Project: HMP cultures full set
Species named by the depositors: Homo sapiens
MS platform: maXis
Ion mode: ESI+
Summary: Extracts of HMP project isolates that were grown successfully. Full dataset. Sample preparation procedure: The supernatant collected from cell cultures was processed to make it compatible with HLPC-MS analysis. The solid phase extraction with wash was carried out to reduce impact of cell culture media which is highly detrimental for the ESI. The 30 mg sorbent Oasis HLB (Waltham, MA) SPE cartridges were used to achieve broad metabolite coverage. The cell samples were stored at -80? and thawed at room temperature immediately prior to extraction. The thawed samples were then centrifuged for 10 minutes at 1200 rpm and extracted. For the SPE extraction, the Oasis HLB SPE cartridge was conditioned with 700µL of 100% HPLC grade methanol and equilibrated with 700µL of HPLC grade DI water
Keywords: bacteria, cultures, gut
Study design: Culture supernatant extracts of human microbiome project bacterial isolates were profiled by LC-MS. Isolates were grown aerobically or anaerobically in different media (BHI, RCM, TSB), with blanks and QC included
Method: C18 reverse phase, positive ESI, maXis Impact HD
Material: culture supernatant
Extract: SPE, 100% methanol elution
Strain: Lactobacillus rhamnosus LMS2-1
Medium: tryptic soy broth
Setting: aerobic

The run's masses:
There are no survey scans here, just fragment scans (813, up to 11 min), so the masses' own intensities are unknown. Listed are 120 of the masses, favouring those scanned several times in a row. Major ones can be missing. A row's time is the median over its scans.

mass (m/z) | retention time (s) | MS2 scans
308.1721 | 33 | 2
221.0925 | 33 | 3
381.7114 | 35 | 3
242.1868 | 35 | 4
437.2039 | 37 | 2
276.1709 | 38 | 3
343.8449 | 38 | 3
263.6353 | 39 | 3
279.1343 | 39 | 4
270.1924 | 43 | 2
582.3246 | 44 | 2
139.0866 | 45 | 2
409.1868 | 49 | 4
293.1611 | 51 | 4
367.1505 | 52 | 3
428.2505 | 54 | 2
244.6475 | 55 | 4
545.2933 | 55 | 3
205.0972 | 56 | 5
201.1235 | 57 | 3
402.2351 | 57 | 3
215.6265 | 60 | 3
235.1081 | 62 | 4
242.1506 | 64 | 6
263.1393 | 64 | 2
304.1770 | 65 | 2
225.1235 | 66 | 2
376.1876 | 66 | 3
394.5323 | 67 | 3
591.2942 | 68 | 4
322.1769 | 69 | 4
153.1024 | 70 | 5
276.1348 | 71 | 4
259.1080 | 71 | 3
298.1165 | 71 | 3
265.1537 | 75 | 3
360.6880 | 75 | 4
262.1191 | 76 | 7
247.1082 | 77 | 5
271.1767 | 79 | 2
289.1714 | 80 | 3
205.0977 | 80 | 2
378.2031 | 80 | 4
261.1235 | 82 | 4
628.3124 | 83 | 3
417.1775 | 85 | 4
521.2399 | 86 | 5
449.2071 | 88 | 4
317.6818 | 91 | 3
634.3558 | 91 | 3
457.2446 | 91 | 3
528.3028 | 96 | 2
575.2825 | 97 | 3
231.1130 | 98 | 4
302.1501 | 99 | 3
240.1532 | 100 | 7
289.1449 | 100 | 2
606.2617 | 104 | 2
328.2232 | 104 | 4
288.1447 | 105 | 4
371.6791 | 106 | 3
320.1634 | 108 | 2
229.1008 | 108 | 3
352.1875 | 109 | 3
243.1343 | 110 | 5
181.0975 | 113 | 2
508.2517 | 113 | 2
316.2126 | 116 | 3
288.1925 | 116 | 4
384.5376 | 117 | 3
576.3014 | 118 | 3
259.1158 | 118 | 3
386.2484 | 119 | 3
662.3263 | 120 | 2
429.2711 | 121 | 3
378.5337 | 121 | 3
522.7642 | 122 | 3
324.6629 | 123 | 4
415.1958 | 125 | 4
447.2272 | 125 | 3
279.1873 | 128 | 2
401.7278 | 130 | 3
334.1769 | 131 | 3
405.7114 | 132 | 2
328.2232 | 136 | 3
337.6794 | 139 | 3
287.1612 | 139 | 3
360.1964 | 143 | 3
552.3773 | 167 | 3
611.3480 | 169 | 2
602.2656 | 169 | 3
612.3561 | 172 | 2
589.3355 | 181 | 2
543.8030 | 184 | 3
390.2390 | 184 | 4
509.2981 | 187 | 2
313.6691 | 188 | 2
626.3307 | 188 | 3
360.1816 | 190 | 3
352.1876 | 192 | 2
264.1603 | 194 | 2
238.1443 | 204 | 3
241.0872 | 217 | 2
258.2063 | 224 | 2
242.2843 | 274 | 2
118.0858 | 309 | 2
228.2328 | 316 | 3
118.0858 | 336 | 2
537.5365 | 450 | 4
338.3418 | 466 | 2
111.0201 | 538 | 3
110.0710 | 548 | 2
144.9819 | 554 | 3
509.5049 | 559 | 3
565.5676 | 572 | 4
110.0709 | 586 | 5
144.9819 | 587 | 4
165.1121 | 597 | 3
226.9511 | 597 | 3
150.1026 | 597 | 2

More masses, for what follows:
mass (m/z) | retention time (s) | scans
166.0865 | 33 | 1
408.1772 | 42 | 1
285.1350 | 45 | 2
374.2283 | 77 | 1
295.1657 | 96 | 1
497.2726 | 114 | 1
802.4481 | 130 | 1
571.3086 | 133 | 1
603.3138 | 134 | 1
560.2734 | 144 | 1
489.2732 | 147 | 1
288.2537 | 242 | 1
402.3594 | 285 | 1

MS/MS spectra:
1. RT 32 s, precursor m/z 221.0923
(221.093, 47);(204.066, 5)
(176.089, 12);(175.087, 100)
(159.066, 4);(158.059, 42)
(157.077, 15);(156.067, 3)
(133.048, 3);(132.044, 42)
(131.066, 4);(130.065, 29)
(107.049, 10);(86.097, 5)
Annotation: Tentatively Oxindolylalanine, NC(CC1C(=O)Nc2ccccc21)C(=O)O (C11H12N2O3, [M+H]+). Confidence 0.62.
Annotated peaks:
m/z 107.049 C7H7O+
m/z 130.065 C9H8N+ (loss of C2H5NO3)
m/z 132.044 C8H6NO+ (loss of C3H7NO2)
m/z 158.059 C10H8NO+ (loss of CH5NO2)
m/z 175.087 C10H11N2O+ (loss of CH2O2)
m/z 204.066 C11H10NO3+ (loss of NH3)
m/z 221.093 C11H13N2O3+ (precursor)
Possible structures for C11H12N2O3 [M+H]+ (probability):
Oxindolylalanine, NC(CC1C(=O)Nc2ccccc21)C(=O)O (62%)
O=C(O)C1CC2c3ccccc3NOC2N1 (4%)
2-(3-amino-2-oxo-3,4-dihydro-1H-quinolin-4-yl)acetic acid, NC1C(=O)Nc2ccccc2C1CC(=O)O (4%)
O=C(O)C1CC2(O)c3ccccc3NC2N1 (3%)
none of these (27%)

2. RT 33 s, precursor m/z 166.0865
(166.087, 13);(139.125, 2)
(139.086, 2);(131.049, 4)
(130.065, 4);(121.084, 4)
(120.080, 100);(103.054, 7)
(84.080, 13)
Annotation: [M+H]+ of C9H11NO2; probably Phenylalanine, NC(Cc1ccccc1)C(=O)O or a near isomer. Confidence 0.72.
Annotated peaks:
m/z 84.080 C5H10N+ (loss of C4H2O2)
m/z 103.054 C8H7+ (loss of CH5NO2)
m/z 130.065 C9H8N+ (loss of 2 H2O)
m/z 166.087 C9H12NO2+ (precursor)
Possible structures for C9H11NO2 [M+H]+ (probability):
Phenylalanine, NC(Cc1ccccc1)C(=O)O (46%)
none of these (54%)

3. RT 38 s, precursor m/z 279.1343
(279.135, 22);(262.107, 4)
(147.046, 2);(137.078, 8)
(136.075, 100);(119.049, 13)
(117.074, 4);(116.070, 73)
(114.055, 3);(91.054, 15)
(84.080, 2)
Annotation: tyrosyl-proline, C14H18N2O4, [M+H]+, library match (level 2). SMILES NC(Cc1ccc(O)cc1)C(=O)N1CCCC1C(=O)O.
Annotated peaks:
m/z 84.080 C5H10N+
m/z 91.054 C7H7+ benzyl/tropylium
m/z 114.055 C5H8NO2+ (piece *N1CCCC1C(=O)O)
m/z 116.070 C5H10NO2+ (piece *N1CCCC1C(=O)O)
m/z 119.049 C8H7O+
m/z 136.075 C8H10NO+ tyrosine immonium
m/z 262.107 C14H16NO4+ (loss of NH3)
m/z 279.135 C14H19N2O4+ (precursor)

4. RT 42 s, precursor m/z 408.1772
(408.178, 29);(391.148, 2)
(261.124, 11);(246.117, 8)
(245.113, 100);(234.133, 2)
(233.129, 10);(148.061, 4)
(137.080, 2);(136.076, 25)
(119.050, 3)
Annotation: [M+H]+ of C19H25N3O7; probably Tyr-Pro-Glu, NC(Cc1ccc(O)cc1)C(=O)N1CCCC1C(=O)NC(CCC(=O)O)C(=O)O or a near isomer. Confidence 0.77. Likely class: Polypeptides.
Annotated peaks:
m/z 136.076 C8H10NO+
m/z 233.129 C13H17N2O2+
m/z 245.113 C10H17N2O5+
m/z 261.124 C14H17N2O3+
m/z 408.178 C19H26N3O7+ (precursor)

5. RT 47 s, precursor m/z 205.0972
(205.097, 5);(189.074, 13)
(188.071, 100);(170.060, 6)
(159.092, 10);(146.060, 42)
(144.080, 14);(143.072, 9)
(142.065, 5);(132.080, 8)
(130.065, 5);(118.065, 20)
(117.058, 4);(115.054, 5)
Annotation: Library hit: Tryptophan; C11H12N2O2; [M+H]+; NC(Cc1c[nH]c2ccccc12)C(=O)O. The spectrum does not separate it from O=C(O)CNCc1c[nH]c2ccccc12. Compound class: Organoheterocyclic compounds > Indoles and derivatives.
Annotated peaks:
m/z 115.054 C9H7+ (loss of C2H6N2O2)
m/z 118.065 C8H8N+ (loss of C3H5NO2)
m/z 130.065 C9H8N+ (loss of C2H5NO2)
m/z 132.080 C9H10N+ (loss of C2H3NO2)
m/z 142.065 C10H8N+ (loss of CH5NO2)
m/z 144.080 C10H10N+ (loss of CH3NO2)
m/z 146.060 C9H8NO+ (loss of C2H5NO)
m/z 159.092 C10H11N2+ (loss of CH2O2)
m/z 170.060 C11H8NO+ (loss of H2O + NH3)
m/z 188.071 C11H10NO2+ (loss of NH3)
m/z 205.097 C11H13N2O2+ (precursor)

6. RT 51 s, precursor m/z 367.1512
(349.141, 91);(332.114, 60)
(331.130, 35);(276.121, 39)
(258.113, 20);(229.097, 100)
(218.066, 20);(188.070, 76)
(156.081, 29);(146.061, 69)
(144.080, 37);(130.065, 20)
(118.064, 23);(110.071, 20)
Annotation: [M+H]+ of C17H22N2O7; probably 1-beta-D-Glucopyranosyl-L-tryptophan, NC(Cc1cn(C2OC(CO)C(O)C(O)C2O)c2ccccc12)C(=O)O or a near isomer. Confidence 0.83.
Annotated peaks:
m/z 118.064 C8H8N+
m/z 130.065 C9H8N+
m/z 144.080 C10H10N+
m/z 146.061 C9H8NO+
m/z 156.081 C11H10N+
m/z 188.070 C11H10NO2+
m/z 218.066 C8H12NO6+
m/z 229.097 C13H13N2O2+
m/z 258.113 C15H16NO3+
m/z 276.121 C15H18NO4+ (loss of C2H5NO3)
m/z 331.130 C17H19N2O5+ (loss of 2 H2O)
m/z 332.114 C17H18NO6+ (loss of H2O + NH3)
m/z 349.141 C17H21N2O6+ (loss of H2O)

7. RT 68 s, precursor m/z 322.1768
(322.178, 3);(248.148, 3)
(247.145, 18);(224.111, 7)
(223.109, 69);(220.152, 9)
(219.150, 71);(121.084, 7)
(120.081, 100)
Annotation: [M+H]+ of C16H23N3O4; probably Val-Phe-Gly, CC(C)C(N)C(=O)NC(Cc1ccccc1)C(=O)NCC(=O)O or a near isomer. Confidence 0.79. Likely class: Polypeptides.
Annotated peaks:
m/z 219.150 C13H19N2O+
m/z 223.109 C11H15N2O3+ (loss of C5H9NO)
m/z 247.145 C14H19N2O2+ (loss of C2H5NO2)
m/z 322.178 C16H24N3O4+ (precursor)

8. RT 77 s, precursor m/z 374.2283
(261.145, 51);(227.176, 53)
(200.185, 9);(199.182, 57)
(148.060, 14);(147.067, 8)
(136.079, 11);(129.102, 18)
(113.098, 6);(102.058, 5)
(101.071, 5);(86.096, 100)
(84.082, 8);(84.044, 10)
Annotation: Tentatively Ile-Ile-Glu, CCC(C)C(N)C(=O)NC(C(=O)NC(CCC(=O)O)C(=O)O)C(C)CC or a related isomer (C17H31N3O6, [M+H]+). Confidence 0.51.
Annotated peaks:
m/z 84.044 C4H6NO+
m/z 86.096 C5H12N+
m/z 101.071 C4H9N2O+
m/z 129.102 C6H13N2O+
m/z 148.060 C5H10NO4+
m/z 227.176 C12H23N2O2+
m/z 261.145 C11H21N2O5+
Possible structures for C17H31N3O6 [M+H]+ (probability):
Ile-Ile-Glu, CCC(C)C(N)C(=O)NC(C(=O)NC(CCC(=O)O)C(=O)O)C(C)CC (16%)
Leu-Leu-Glu, CC(C)CC(N)C(=O)NC(CC(C)C)C(=O)NC(CCC(=O)O)C(=O)O (10%)
Ile-Leu-Glu, CCC(C)C(N)C(=O)NC(CC(C)C)C(=O)NC(CCC(=O)O)C(=O)O (7%)
Leu-Ile-Glu, CCC(C)C(NC(=O)C(N)CC(C)C)C(=O)NC(CCC(=O)O)C(=O)O (5%)
none of these (62%)

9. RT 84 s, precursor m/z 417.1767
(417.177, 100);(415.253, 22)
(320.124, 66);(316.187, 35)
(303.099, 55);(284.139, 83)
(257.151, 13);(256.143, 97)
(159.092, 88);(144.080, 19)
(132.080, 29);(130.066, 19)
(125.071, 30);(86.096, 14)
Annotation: [M+H]+ of C20H24N4O6; probably O=C(O)CC(NC(=O)C(Cc1c[nH]c2ccccc12)NC(=O)C1CCCN1)C(=O)O or a near isomer. Confidence 0.78.
Annotated peaks:
m/z 86.096 C5H12N+
m/z 125.071 C6H9N2O+
m/z 130.066 C9H8N+
m/z 132.080 C9H10N+
m/z 144.080 C10H10N+
m/z 159.092 C10H11N2+
m/z 256.143 C15H18N3O+
m/z 257.151 C12H21N2O4+
m/z 284.139 C16H18N3O2+
m/z 303.099 C15H15N2O5+
m/z 316.187 C17H24N4O2+•
m/z 320.124 C15H18N3O5+ (loss of C5H7NO)
m/z 417.177 C20H25N4O6+ (precursor)

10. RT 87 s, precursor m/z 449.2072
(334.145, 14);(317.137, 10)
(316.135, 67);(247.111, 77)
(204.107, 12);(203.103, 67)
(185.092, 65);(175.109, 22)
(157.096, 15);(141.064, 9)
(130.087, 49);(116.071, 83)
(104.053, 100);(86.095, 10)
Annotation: [M+H]+ of C18H32N4O7S; probably CSCCC(NC(=O)C(NC(=O)C(N)C(C)O)C(C)O)C(=O)N1CCCC1C(=O)O or a near isomer. Confidence 0.78.
Annotated peaks:
m/z 86.095 C5H12N+
m/z 104.053 C4H10NS+
m/z 116.071 C5H10NO2+
m/z 130.087 C6H12NO2+
m/z 141.064 C6H9N2O2+
m/z 157.096 C7H13N2O2+
m/z 175.109 C10H13N3+•
m/z 185.092 C8H13N2O3+
m/z 203.103 C8H15N2O4+
m/z 247.111 C10H19N2O3S+

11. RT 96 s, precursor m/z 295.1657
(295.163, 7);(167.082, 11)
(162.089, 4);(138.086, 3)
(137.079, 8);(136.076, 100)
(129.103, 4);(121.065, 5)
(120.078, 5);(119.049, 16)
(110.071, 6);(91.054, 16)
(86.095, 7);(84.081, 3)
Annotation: [M+H]+ of C15H22N2O4; probably H-Tyr-Leu-OH, CC(C)CC(NC(=O)C(N)Cc1ccc(O)cc1)C(=O)O or a near isomer. Confidence 0.90. Likely class: Carboxylic acids and derivatives.
Annotated peaks:
m/z 86.095 C5H12N+
m/z 91.054 C7H7+
m/z 119.049 C8H7O+
m/z 121.065 C8H9O+
m/z 136.076 C8H10NO+
m/z 167.082 C8H11N2O2+
m/z 295.163 C15H23N2O4+ (precursor)
Possible structures for C15H22N2O4 [M+H]+ (probability):
H-Tyr-Leu-OH, CC(C)CC(NC(=O)C(N)Cc1ccc(O)cc1)C(=O)O (38%)
H-Tyr-Ile-OH, CCC(C)C(NC(=O)C(N)Cc1ccc(O)cc1)C(=O)O (9%)
none of these (53%)

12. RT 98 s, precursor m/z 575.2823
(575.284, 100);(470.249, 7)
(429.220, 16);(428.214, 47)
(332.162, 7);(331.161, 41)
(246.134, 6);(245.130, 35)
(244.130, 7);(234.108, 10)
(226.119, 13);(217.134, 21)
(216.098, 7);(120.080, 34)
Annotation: [M+H]+ of C27H38N6O8; probably NC(=O)CCC(NC(=O)C1CCCN1C(=O)C1CCCN1C(=O)C(N)Cc1ccccc1)C(=O)NC(CO)C(=O)O or a near isomer. Confidence 0.75. Likely class: Polypeptides.
Annotated peaks:
m/z 216.098 C8H14N3O4+
m/z 217.134 C13H17N2O+
m/z 234.108 C8H16N3O5+
m/z 245.130 C19H17+
m/z 331.161 C13H23N4O6+
m/z 470.249 C22H36N3O8+
m/z 575.284 C27H39N6O8+ (precursor)

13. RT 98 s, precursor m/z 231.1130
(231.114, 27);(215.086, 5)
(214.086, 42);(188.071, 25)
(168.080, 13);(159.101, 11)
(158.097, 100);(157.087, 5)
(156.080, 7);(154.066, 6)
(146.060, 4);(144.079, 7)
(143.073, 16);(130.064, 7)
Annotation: Putatively Tetrahydroharman-3-carboxylic acid (C13H14N2O2, [M+H]+): CC1NC(C(=O)O)Cc2c1[nH]c1ccccc21. Compound class: Alkaloids and derivatives > Harmala alkaloids.
Annotated peaks:
m/z 130.064 C9H8N+ indolylmethyl (quinolinium)
m/z 143.073 C10H9N+•
m/z 146.060 C9H8NO+ (loss of C4H7NO)
m/z 154.066 C11H8N+ (loss of C2H7NO2)
m/z 158.097 C11H12N+ (loss of C2H3NO2)
m/z 168.080 C12H10N+ (loss of CH5NO2)
m/z 188.071 C11H10NO2+ (loss of C2H5N)
m/z 214.086 C13H12NO2+ (loss of NH3)
m/z 231.114 C13H15N2O2+ (precursor)

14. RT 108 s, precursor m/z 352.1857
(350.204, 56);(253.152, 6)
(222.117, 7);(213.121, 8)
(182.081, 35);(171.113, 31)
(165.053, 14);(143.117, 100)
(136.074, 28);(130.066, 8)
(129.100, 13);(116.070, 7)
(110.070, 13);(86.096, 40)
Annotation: Tentatively Gly-Leu-Tyr, CC(C)CC(NC(=O)CN)C(=O)NC(Cc1ccc(O)cc1)C(=O)O or a related isomer (C17H25N3O5, [M+H]+). Confidence 0.51.
Annotated peaks:
m/z 86.096 C5H12N+
m/z 116.070 C5H10NO2+
m/z 130.066 C9H8N+
m/z 143.117 C7H15N2O+
m/z 165.053 C9H9O3+
m/z 171.113 C8H15N2O2+
m/z 182.081 C9H12NO3+
m/z 253.152 C13H21N2O3+ (loss of C4H5NO2)
Possible structures for C17H25N3O5 [M+H]+ (probability):
Gly-Leu-Tyr, CC(C)CC(NC(=O)CN)C(=O)NC(Cc1ccc(O)cc1)C(=O)O (29%)
Gly-Ile-Tyr, CCC(C)C(NC(=O)CN)C(=O)NC(Cc1ccc(O)cc1)C(=O)O (16%)
none of these (55%)

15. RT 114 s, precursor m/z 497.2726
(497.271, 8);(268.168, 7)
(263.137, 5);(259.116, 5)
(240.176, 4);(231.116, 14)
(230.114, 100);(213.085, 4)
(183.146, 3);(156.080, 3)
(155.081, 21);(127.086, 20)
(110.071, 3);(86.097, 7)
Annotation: Tentatively CCC(C)C(NC(=O)C1CCCN1C(=O)CN)C(=O)N1CCCC1C(=O)NC(CC(N)=O)C(=O)O or a related isomer (C22H36N6O7, [M+H]+). Confidence 0.52. Likely class: Polypeptides.
Annotated peaks:
m/z 86.097 C5H12N+
m/z 127.086 C6H11N2O+
m/z 155.081 C7H11N2O2+
m/z 268.168 C18H22NO+
m/z 497.271 C22H37N6O7+ (precursor)

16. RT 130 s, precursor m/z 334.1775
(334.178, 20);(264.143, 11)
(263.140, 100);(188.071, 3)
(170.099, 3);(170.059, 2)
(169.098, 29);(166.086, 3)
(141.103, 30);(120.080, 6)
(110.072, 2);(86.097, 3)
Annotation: [M+H]+ of C17H23N3O4; probably Ala-Pro-Phe, CC(N)C(=O)N1CCCC1C(=O)NC(Cc1ccccc1)C(=O)O or a near isomer. Confidence 0.75. Likely class: Polypeptides.
Annotated peaks:
m/z 141.103 C7H13N2O+
m/z 169.098 C8H13N2O2+
m/z 263.140 C14H19N2O3+ (loss of C3H5NO)
m/z 334.178 C17H24N3O4+ (precursor)

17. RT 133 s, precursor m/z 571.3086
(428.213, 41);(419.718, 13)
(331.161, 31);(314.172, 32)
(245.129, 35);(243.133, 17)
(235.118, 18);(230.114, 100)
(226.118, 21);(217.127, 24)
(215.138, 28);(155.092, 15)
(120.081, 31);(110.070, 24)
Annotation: Tentatively CCC(C)C(NC(=O)C(N)CCC(=O)O)C(=O)NC(C(=O)N1CCCC1C(=O)NC(CC(N)=O)C(=O)O)C(C)C or a related isomer (C25H42N6O9, [M+H]+). Confidence 0.51.
Annotated peaks:
m/z 110.070 C5H8N3+
m/z 155.092 C6H11N4O+
m/z 215.138 C10H19N2O3+
m/z 226.118 C10H16N3O3+
m/z 230.114 C9H16N3O4+
m/z 245.129 C14H17N2O2+
m/z 331.161 C13H23N4O6+
m/z 428.213 C18H30N5O7+
Possible structures for C25H42N6O9 [M+H]+ (probability):
CCC(C)C(NC(=O)C(N)CCC(=O)O)C(=O)NC(C(=O)N1CCCC1C(=O)NC(CC(N)=O)C(=O)O)C(C)C (13%)
none of these (87%)

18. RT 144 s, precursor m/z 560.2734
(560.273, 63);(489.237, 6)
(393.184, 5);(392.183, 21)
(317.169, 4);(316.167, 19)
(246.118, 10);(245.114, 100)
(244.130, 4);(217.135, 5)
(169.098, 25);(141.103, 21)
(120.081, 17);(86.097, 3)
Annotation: [M+H]+ of C27H37N5O8; probably CC(N)C(=O)N1CCCC1C(=O)NC(Cc1ccccc1)C(=O)N1CCCC1C(=O)NC(CCC(=O)O)C(=O)O or a near isomer. Confidence 0.77. Likely class: Polypeptides.
Annotated peaks:
m/z 141.103 C7H13N2O+
m/z 169.098 C8H13N2O2+
m/z 560.273 C27H38N5O8+ (precursor)

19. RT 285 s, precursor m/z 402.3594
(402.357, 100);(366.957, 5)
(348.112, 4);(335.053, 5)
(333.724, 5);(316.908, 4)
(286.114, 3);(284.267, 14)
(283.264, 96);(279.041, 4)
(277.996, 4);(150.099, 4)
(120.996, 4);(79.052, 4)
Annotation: Tentatively 2-hexadecanoyloxyethyl-bis(2-hydroxyethyl)-methylazanium, CCCCCCCCCCCCCCCC(=O)OCC[N+](C)(CCO)CCO or a related isomer (C23H48NO4, [M]+). A better scan would help confirm this. Confidence 0.64.
Annotated peaks:
m/z 283.264 C18H35O2+
m/z 402.357 C23H48NO4+ (precursor)

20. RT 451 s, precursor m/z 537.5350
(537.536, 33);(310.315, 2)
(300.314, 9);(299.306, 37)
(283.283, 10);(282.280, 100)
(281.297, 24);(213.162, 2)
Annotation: Tentatively N-[2-(hexadecanoylamino)ethyl]hexadecanamide, CCCCCCCCCCCCCCCC(=O)NCCNC(=O)CCCCCCCCCCCCCCC or a related isomer (C34H68N2O2, [M+H]+). Confidence 0.68. Likely class: Fatty Acyls.
Annotated peaks:
m/z 282.280 C18H36NO+
m/z 299.306 C18H39N2O+

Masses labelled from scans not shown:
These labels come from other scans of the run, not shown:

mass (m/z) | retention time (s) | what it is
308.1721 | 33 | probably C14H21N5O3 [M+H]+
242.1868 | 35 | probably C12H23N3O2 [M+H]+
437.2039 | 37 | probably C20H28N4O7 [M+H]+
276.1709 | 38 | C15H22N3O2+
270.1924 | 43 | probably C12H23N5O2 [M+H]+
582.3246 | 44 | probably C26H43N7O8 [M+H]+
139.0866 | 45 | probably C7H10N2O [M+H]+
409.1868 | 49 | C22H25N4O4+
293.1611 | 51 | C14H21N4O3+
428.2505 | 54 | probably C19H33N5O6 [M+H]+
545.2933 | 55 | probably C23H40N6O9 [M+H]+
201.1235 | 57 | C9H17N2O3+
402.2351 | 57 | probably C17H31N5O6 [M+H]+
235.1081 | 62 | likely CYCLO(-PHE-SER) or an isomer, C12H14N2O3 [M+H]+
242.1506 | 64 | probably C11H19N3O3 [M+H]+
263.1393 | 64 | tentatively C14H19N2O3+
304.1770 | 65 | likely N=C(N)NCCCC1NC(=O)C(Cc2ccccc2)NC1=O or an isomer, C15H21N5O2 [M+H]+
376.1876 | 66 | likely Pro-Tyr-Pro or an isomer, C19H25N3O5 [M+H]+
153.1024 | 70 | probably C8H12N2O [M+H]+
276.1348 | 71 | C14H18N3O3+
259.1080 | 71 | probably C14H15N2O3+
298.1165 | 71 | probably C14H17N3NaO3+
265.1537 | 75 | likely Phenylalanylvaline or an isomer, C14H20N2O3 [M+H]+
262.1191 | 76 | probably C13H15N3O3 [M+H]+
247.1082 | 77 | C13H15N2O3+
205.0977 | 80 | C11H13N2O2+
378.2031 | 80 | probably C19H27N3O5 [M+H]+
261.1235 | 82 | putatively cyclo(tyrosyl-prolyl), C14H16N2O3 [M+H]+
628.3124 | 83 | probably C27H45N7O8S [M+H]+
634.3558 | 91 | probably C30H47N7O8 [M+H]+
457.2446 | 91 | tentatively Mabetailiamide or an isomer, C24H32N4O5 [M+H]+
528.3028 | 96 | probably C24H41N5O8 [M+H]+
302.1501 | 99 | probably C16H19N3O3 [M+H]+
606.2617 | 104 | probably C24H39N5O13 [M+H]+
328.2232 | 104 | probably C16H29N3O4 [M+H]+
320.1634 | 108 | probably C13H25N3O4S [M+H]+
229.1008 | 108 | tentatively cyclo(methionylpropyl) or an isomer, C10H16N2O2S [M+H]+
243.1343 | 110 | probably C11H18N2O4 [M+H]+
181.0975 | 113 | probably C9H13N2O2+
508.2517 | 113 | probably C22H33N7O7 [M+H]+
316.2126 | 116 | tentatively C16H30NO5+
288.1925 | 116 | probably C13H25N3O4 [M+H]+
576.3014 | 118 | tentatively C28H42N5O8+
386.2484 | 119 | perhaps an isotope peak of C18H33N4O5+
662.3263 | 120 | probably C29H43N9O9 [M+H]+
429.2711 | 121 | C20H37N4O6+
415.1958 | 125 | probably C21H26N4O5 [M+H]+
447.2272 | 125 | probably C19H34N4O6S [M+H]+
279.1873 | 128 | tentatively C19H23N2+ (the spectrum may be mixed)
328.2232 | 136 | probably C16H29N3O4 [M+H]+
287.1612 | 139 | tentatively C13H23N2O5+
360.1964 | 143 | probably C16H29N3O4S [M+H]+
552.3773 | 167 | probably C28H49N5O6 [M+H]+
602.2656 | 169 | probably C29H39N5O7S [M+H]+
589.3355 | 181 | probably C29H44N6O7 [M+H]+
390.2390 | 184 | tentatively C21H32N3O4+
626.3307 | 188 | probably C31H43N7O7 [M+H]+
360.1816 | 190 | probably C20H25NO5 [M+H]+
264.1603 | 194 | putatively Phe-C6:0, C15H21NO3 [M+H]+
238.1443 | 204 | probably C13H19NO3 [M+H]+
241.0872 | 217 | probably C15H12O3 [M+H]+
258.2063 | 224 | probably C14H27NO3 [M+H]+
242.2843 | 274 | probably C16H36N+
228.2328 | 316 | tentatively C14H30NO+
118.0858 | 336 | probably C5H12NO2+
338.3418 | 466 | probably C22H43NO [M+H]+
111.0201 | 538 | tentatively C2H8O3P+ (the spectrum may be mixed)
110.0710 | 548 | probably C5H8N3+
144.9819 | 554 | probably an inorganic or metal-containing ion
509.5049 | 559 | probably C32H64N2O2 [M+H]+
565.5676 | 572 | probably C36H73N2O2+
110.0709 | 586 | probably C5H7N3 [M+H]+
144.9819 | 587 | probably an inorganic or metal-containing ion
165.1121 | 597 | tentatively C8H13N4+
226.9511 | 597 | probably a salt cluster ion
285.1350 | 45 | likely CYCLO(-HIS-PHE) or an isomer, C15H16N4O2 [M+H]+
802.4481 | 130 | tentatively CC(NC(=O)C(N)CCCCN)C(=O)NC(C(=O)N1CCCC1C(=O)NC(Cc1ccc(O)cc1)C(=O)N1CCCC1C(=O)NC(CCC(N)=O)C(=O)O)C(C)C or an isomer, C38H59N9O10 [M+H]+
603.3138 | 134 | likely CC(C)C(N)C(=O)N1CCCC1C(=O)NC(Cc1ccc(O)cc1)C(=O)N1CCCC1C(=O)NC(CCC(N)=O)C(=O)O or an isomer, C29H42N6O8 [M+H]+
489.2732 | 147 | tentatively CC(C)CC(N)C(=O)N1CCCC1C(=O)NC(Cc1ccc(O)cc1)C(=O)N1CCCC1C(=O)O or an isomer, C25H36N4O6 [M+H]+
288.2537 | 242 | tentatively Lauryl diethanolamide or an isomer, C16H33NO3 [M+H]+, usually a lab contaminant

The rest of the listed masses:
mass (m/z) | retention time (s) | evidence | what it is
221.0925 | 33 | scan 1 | tentatively Oxindolylalanine, C11H12N2O3 [M+H]+
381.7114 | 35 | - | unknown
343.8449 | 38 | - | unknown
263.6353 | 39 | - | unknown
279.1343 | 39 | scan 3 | putatively tyrosyl-proline, C14H18N2O4 [M+H]+
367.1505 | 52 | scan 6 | likely 1-beta-D-Glucopyranosyl-L-tryptophan or an isomer, C17H22N2O7 [M+H]+
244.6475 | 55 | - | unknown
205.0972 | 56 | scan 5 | putatively Tryptophan or an isomer, C11H12N2O2 [M+H]+
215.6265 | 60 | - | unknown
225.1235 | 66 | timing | probably [M+H-NH3]+ of the molecule that gives 242.1506 (C11H19N3O3)
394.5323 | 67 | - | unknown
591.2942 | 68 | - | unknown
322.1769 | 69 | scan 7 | likely Val-Phe-Gly or an isomer, C16H23N3O4 [M+H]+
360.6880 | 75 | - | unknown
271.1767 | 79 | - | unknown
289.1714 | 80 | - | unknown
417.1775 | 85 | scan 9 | likely O=C(O)CC(NC(=O)C(Cc1c[nH]c2ccccc12)NC(=O)C1CCCN1)C(=O)O or an isomer, C20H24N4O6 [M+H]+
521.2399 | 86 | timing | probably [2M+H]+ of the molecule that gives 261.1235 (putatively cyclo(tyrosyl-prolyl))
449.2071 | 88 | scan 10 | likely CSCCC(NC(=O)C(NC(=O)C(N)C(C)O)C(C)O)C(=O)N1CCCC1C(=O)O or an isomer, C18H32N4O7S [M+H]+
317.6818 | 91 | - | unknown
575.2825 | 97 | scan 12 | likely NC(=O)CCC(NC(=O)C1CCCN1C(=O)C1CCCN1C(=O)C(N)Cc1ccccc1)C(=O)NC(CO)C(=O)O or an isomer, C27H38N6O8 [M+H]+
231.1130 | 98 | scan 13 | putatively Tetrahydroharman-3-carboxylic acid, C13H14N2O2 [M+H]+
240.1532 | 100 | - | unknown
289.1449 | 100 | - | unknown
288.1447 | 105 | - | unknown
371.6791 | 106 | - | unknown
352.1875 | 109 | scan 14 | tentatively Gly-Leu-Tyr or an isomer, C17H25N3O5 [M+H]+
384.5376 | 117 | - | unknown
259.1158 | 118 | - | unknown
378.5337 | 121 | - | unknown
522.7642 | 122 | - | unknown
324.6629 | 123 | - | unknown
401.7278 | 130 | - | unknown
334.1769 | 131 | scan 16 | likely Ala-Pro-Phe or an isomer, C17H23N3O4 [M+H]+
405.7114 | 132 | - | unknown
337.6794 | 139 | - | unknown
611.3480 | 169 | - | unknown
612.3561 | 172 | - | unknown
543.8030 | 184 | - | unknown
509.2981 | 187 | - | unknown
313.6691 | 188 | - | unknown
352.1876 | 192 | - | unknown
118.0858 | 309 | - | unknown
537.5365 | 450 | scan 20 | tentatively N-[2-(hexadecanoylamino)ethyl]hexadecanamide or an isomer, C34H68N2O2 [M+H]+, usually a lab contaminant
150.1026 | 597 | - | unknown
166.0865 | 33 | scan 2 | likely Phenylalanine or an isomer, C9H11NO2 [M+H]+
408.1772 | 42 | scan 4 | likely Tyr-Pro-Glu or an isomer, C19H25N3O7 [M+H]+
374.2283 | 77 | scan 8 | tentatively Ile-Ile-Glu or an isomer, C17H31N3O6 [M+H]+
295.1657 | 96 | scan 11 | likely H-Tyr-Leu-OH or an isomer, C15H22N2O4 [M+H]+
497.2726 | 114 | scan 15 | tentatively CCC(C)C(NC(=O)C1CCCN1C(=O)CN)C(=O)N1CCCC1C(=O)NC(CC(N)=O)C(=O)O or an isomer, C22H36N6O7 [M+H]+
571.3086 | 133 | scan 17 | tentatively CCC(C)C(NC(=O)C(N)CCC(=O)O)C(=O)NC(C(=O)N1CCCC1C(=O)NC(CC(N)=O)C(=O)O)C(C)C or an isomer, C25H42N6O9 [M+H]+
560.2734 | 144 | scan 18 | likely CC(N)C(=O)N1CCCC1C(=O)NC(Cc1ccccc1)C(=O)N1CCCC1C(=O)NC(CCC(=O)O)C(=O)O or an isomer, C27H37N5O8 [M+H]+
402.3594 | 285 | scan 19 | tentatively 2-hexadecanoyloxyethyl-bis(2-hydroxyethyl)-methylazanium or an isomer, C23H48NO4 [M]+, usually a lab contaminant

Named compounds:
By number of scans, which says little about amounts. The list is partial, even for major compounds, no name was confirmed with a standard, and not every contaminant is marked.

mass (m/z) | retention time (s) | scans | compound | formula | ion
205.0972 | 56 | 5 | putatively Tryptophan or an isomer | C11H12N2O2 | [M+H]+
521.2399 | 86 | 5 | putatively cyclo(tyrosyl-prolyl) | C14H16N2O3 | probably [2M+H]+
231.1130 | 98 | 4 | putatively Tetrahydroharman-3-carboxylic acid | C13H14N2O2 | [M+H]+
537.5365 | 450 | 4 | tentatively N-[2-(hexadecanoylamino)ethyl]hexadecanamide or an isomer, usually a lab contaminant | C34H68N2O2 | [M+H]+
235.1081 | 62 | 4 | likely CYCLO(-PHE-SER) or an isomer | C12H14N2O3 | [M+H]+
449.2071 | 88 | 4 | likely CSCCC(NC(=O)C(NC(=O)C(N)C(C)O)C(C)O)C(=O)N1CCCC1C(=O)O or an isomer | C18H32N4O7S | [M+H]+
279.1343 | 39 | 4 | putatively tyrosyl-proline | C14H18N2O4 | [M+H]+
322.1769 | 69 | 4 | likely Val-Phe-Gly or an isomer | C16H23N3O4 | [M+H]+
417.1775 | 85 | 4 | likely O=C(O)CC(NC(=O)C(Cc1c[nH]c2ccccc12)NC(=O)C1CCCN1)C(=O)O or an isomer | C20H24N4O6 | [M+H]+
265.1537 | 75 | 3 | likely Phenylalanylvaline or an isomer | C14H20N2O3 | [M+H]+
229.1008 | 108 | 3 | tentatively cyclo(methionylpropyl) or an isomer | C10H16N2O2S | [M+H]+
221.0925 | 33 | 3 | tentatively Oxindolylalanine | C11H12N2O3 | [M+H]+
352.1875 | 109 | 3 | tentatively Gly-Leu-Tyr or an isomer | C17H25N3O5 | [M+H]+
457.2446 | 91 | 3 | tentatively Mabetailiamide or an isomer | C24H32N4O5 | [M+H]+
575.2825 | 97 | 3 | likely NC(=O)CCC(NC(=O)C1CCCN1C(=O)C1CCCN1C(=O)C(N)Cc1ccccc1)C(=O)NC(CO)C(=O)O or an isomer | C27H38N6O8 | [M+H]+
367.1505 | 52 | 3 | likely 1-beta-D-Glucopyranosyl-L-tryptophan or an isomer | C17H22N2O7 | [M+H]+
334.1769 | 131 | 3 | likely Ala-Pro-Phe or an isomer | C17H23N3O4 | [M+H]+
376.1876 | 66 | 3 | likely Pro-Tyr-Pro or an isomer | C19H25N3O5 | [M+H]+
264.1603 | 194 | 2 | putatively Phe-C6:0 | C15H21NO3 | [M+H]+
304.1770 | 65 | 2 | likely N=C(N)NCCCC1NC(=O)C(Cc2ccccc2)NC1=O or an isomer | C15H21N5O2 | [M+H]+
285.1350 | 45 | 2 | likely CYCLO(-HIS-PHE) or an isomer | C15H16N4O2 | [M+H]+
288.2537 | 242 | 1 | tentatively Lauryl diethanolamide or an isomer, usually a lab contaminant | C16H33NO3 | [M+H]+
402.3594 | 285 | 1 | tentatively 2-hexadecanoyloxyethyl-bis(2-hydroxyethyl)-methylazanium or an isomer, usually a lab contaminant | C23H48NO4 | [M]+
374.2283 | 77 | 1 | tentatively Ile-Ile-Glu or an isomer | C17H31N3O6 | [M+H]+
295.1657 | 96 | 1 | likely H-Tyr-Leu-OH or an isomer | C15H22N2O4 | [M+H]+
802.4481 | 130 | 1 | tentatively CC(NC(=O)C(N)CCCCN)C(=O)NC(C(=O)N1CCCC1C(=O)NC(Cc1ccc(O)cc1)C(=O)N1CCCC1C(=O)NC(CCC(N)=O)C(=O)O)C(C)C or an isomer | C38H59N9O10 | [M+H]+
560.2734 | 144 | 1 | likely CC(N)C(=O)N1CCCC1C(=O)NC(Cc1ccccc1)C(=O)N1CCCC1C(=O)NC(CCC(=O)O)C(=O)O or an isomer | C27H37N5O8 | [M+H]+
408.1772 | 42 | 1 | likely Tyr-Pro-Glu or an isomer | C19H25N3O7 | [M+H]+
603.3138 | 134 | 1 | likely CC(C)C(N)C(=O)N1CCCC1C(=O)NC(Cc1ccc(O)cc1)C(=O)N1CCCC1C(=O)NC(CCC(N)=O)C(=O)O or an isomer | C29H42N6O8 | [M+H]+
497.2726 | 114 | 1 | tentatively CCC(C)C(NC(=O)C1CCCN1C(=O)CN)C(=O)N1CCCC1C(=O)NC(CC(N)=O)C(=O)O or an isomer | C22H36N6O7 | [M+H]+
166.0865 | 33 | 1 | likely Phenylalanine or an isomer | C9H11NO2 | [M+H]+
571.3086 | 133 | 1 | tentatively CCC(C)C(NC(=O)C(N)CCC(=O)O)C(=O)NC(C(=O)N1CCCC1C(=O)NC(CC(N)=O)C(=O)O)C(C)C or an isomer | C25H42N6O9 | [M+H]+
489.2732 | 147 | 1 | tentatively CC(C)CC(N)C(=O)N1CCCC1C(=O)NC(Cc1ccc(O)cc1)C(=O)N1CCCC1C(=O)O or an isomer | C25H36N4O6 | [M+H]+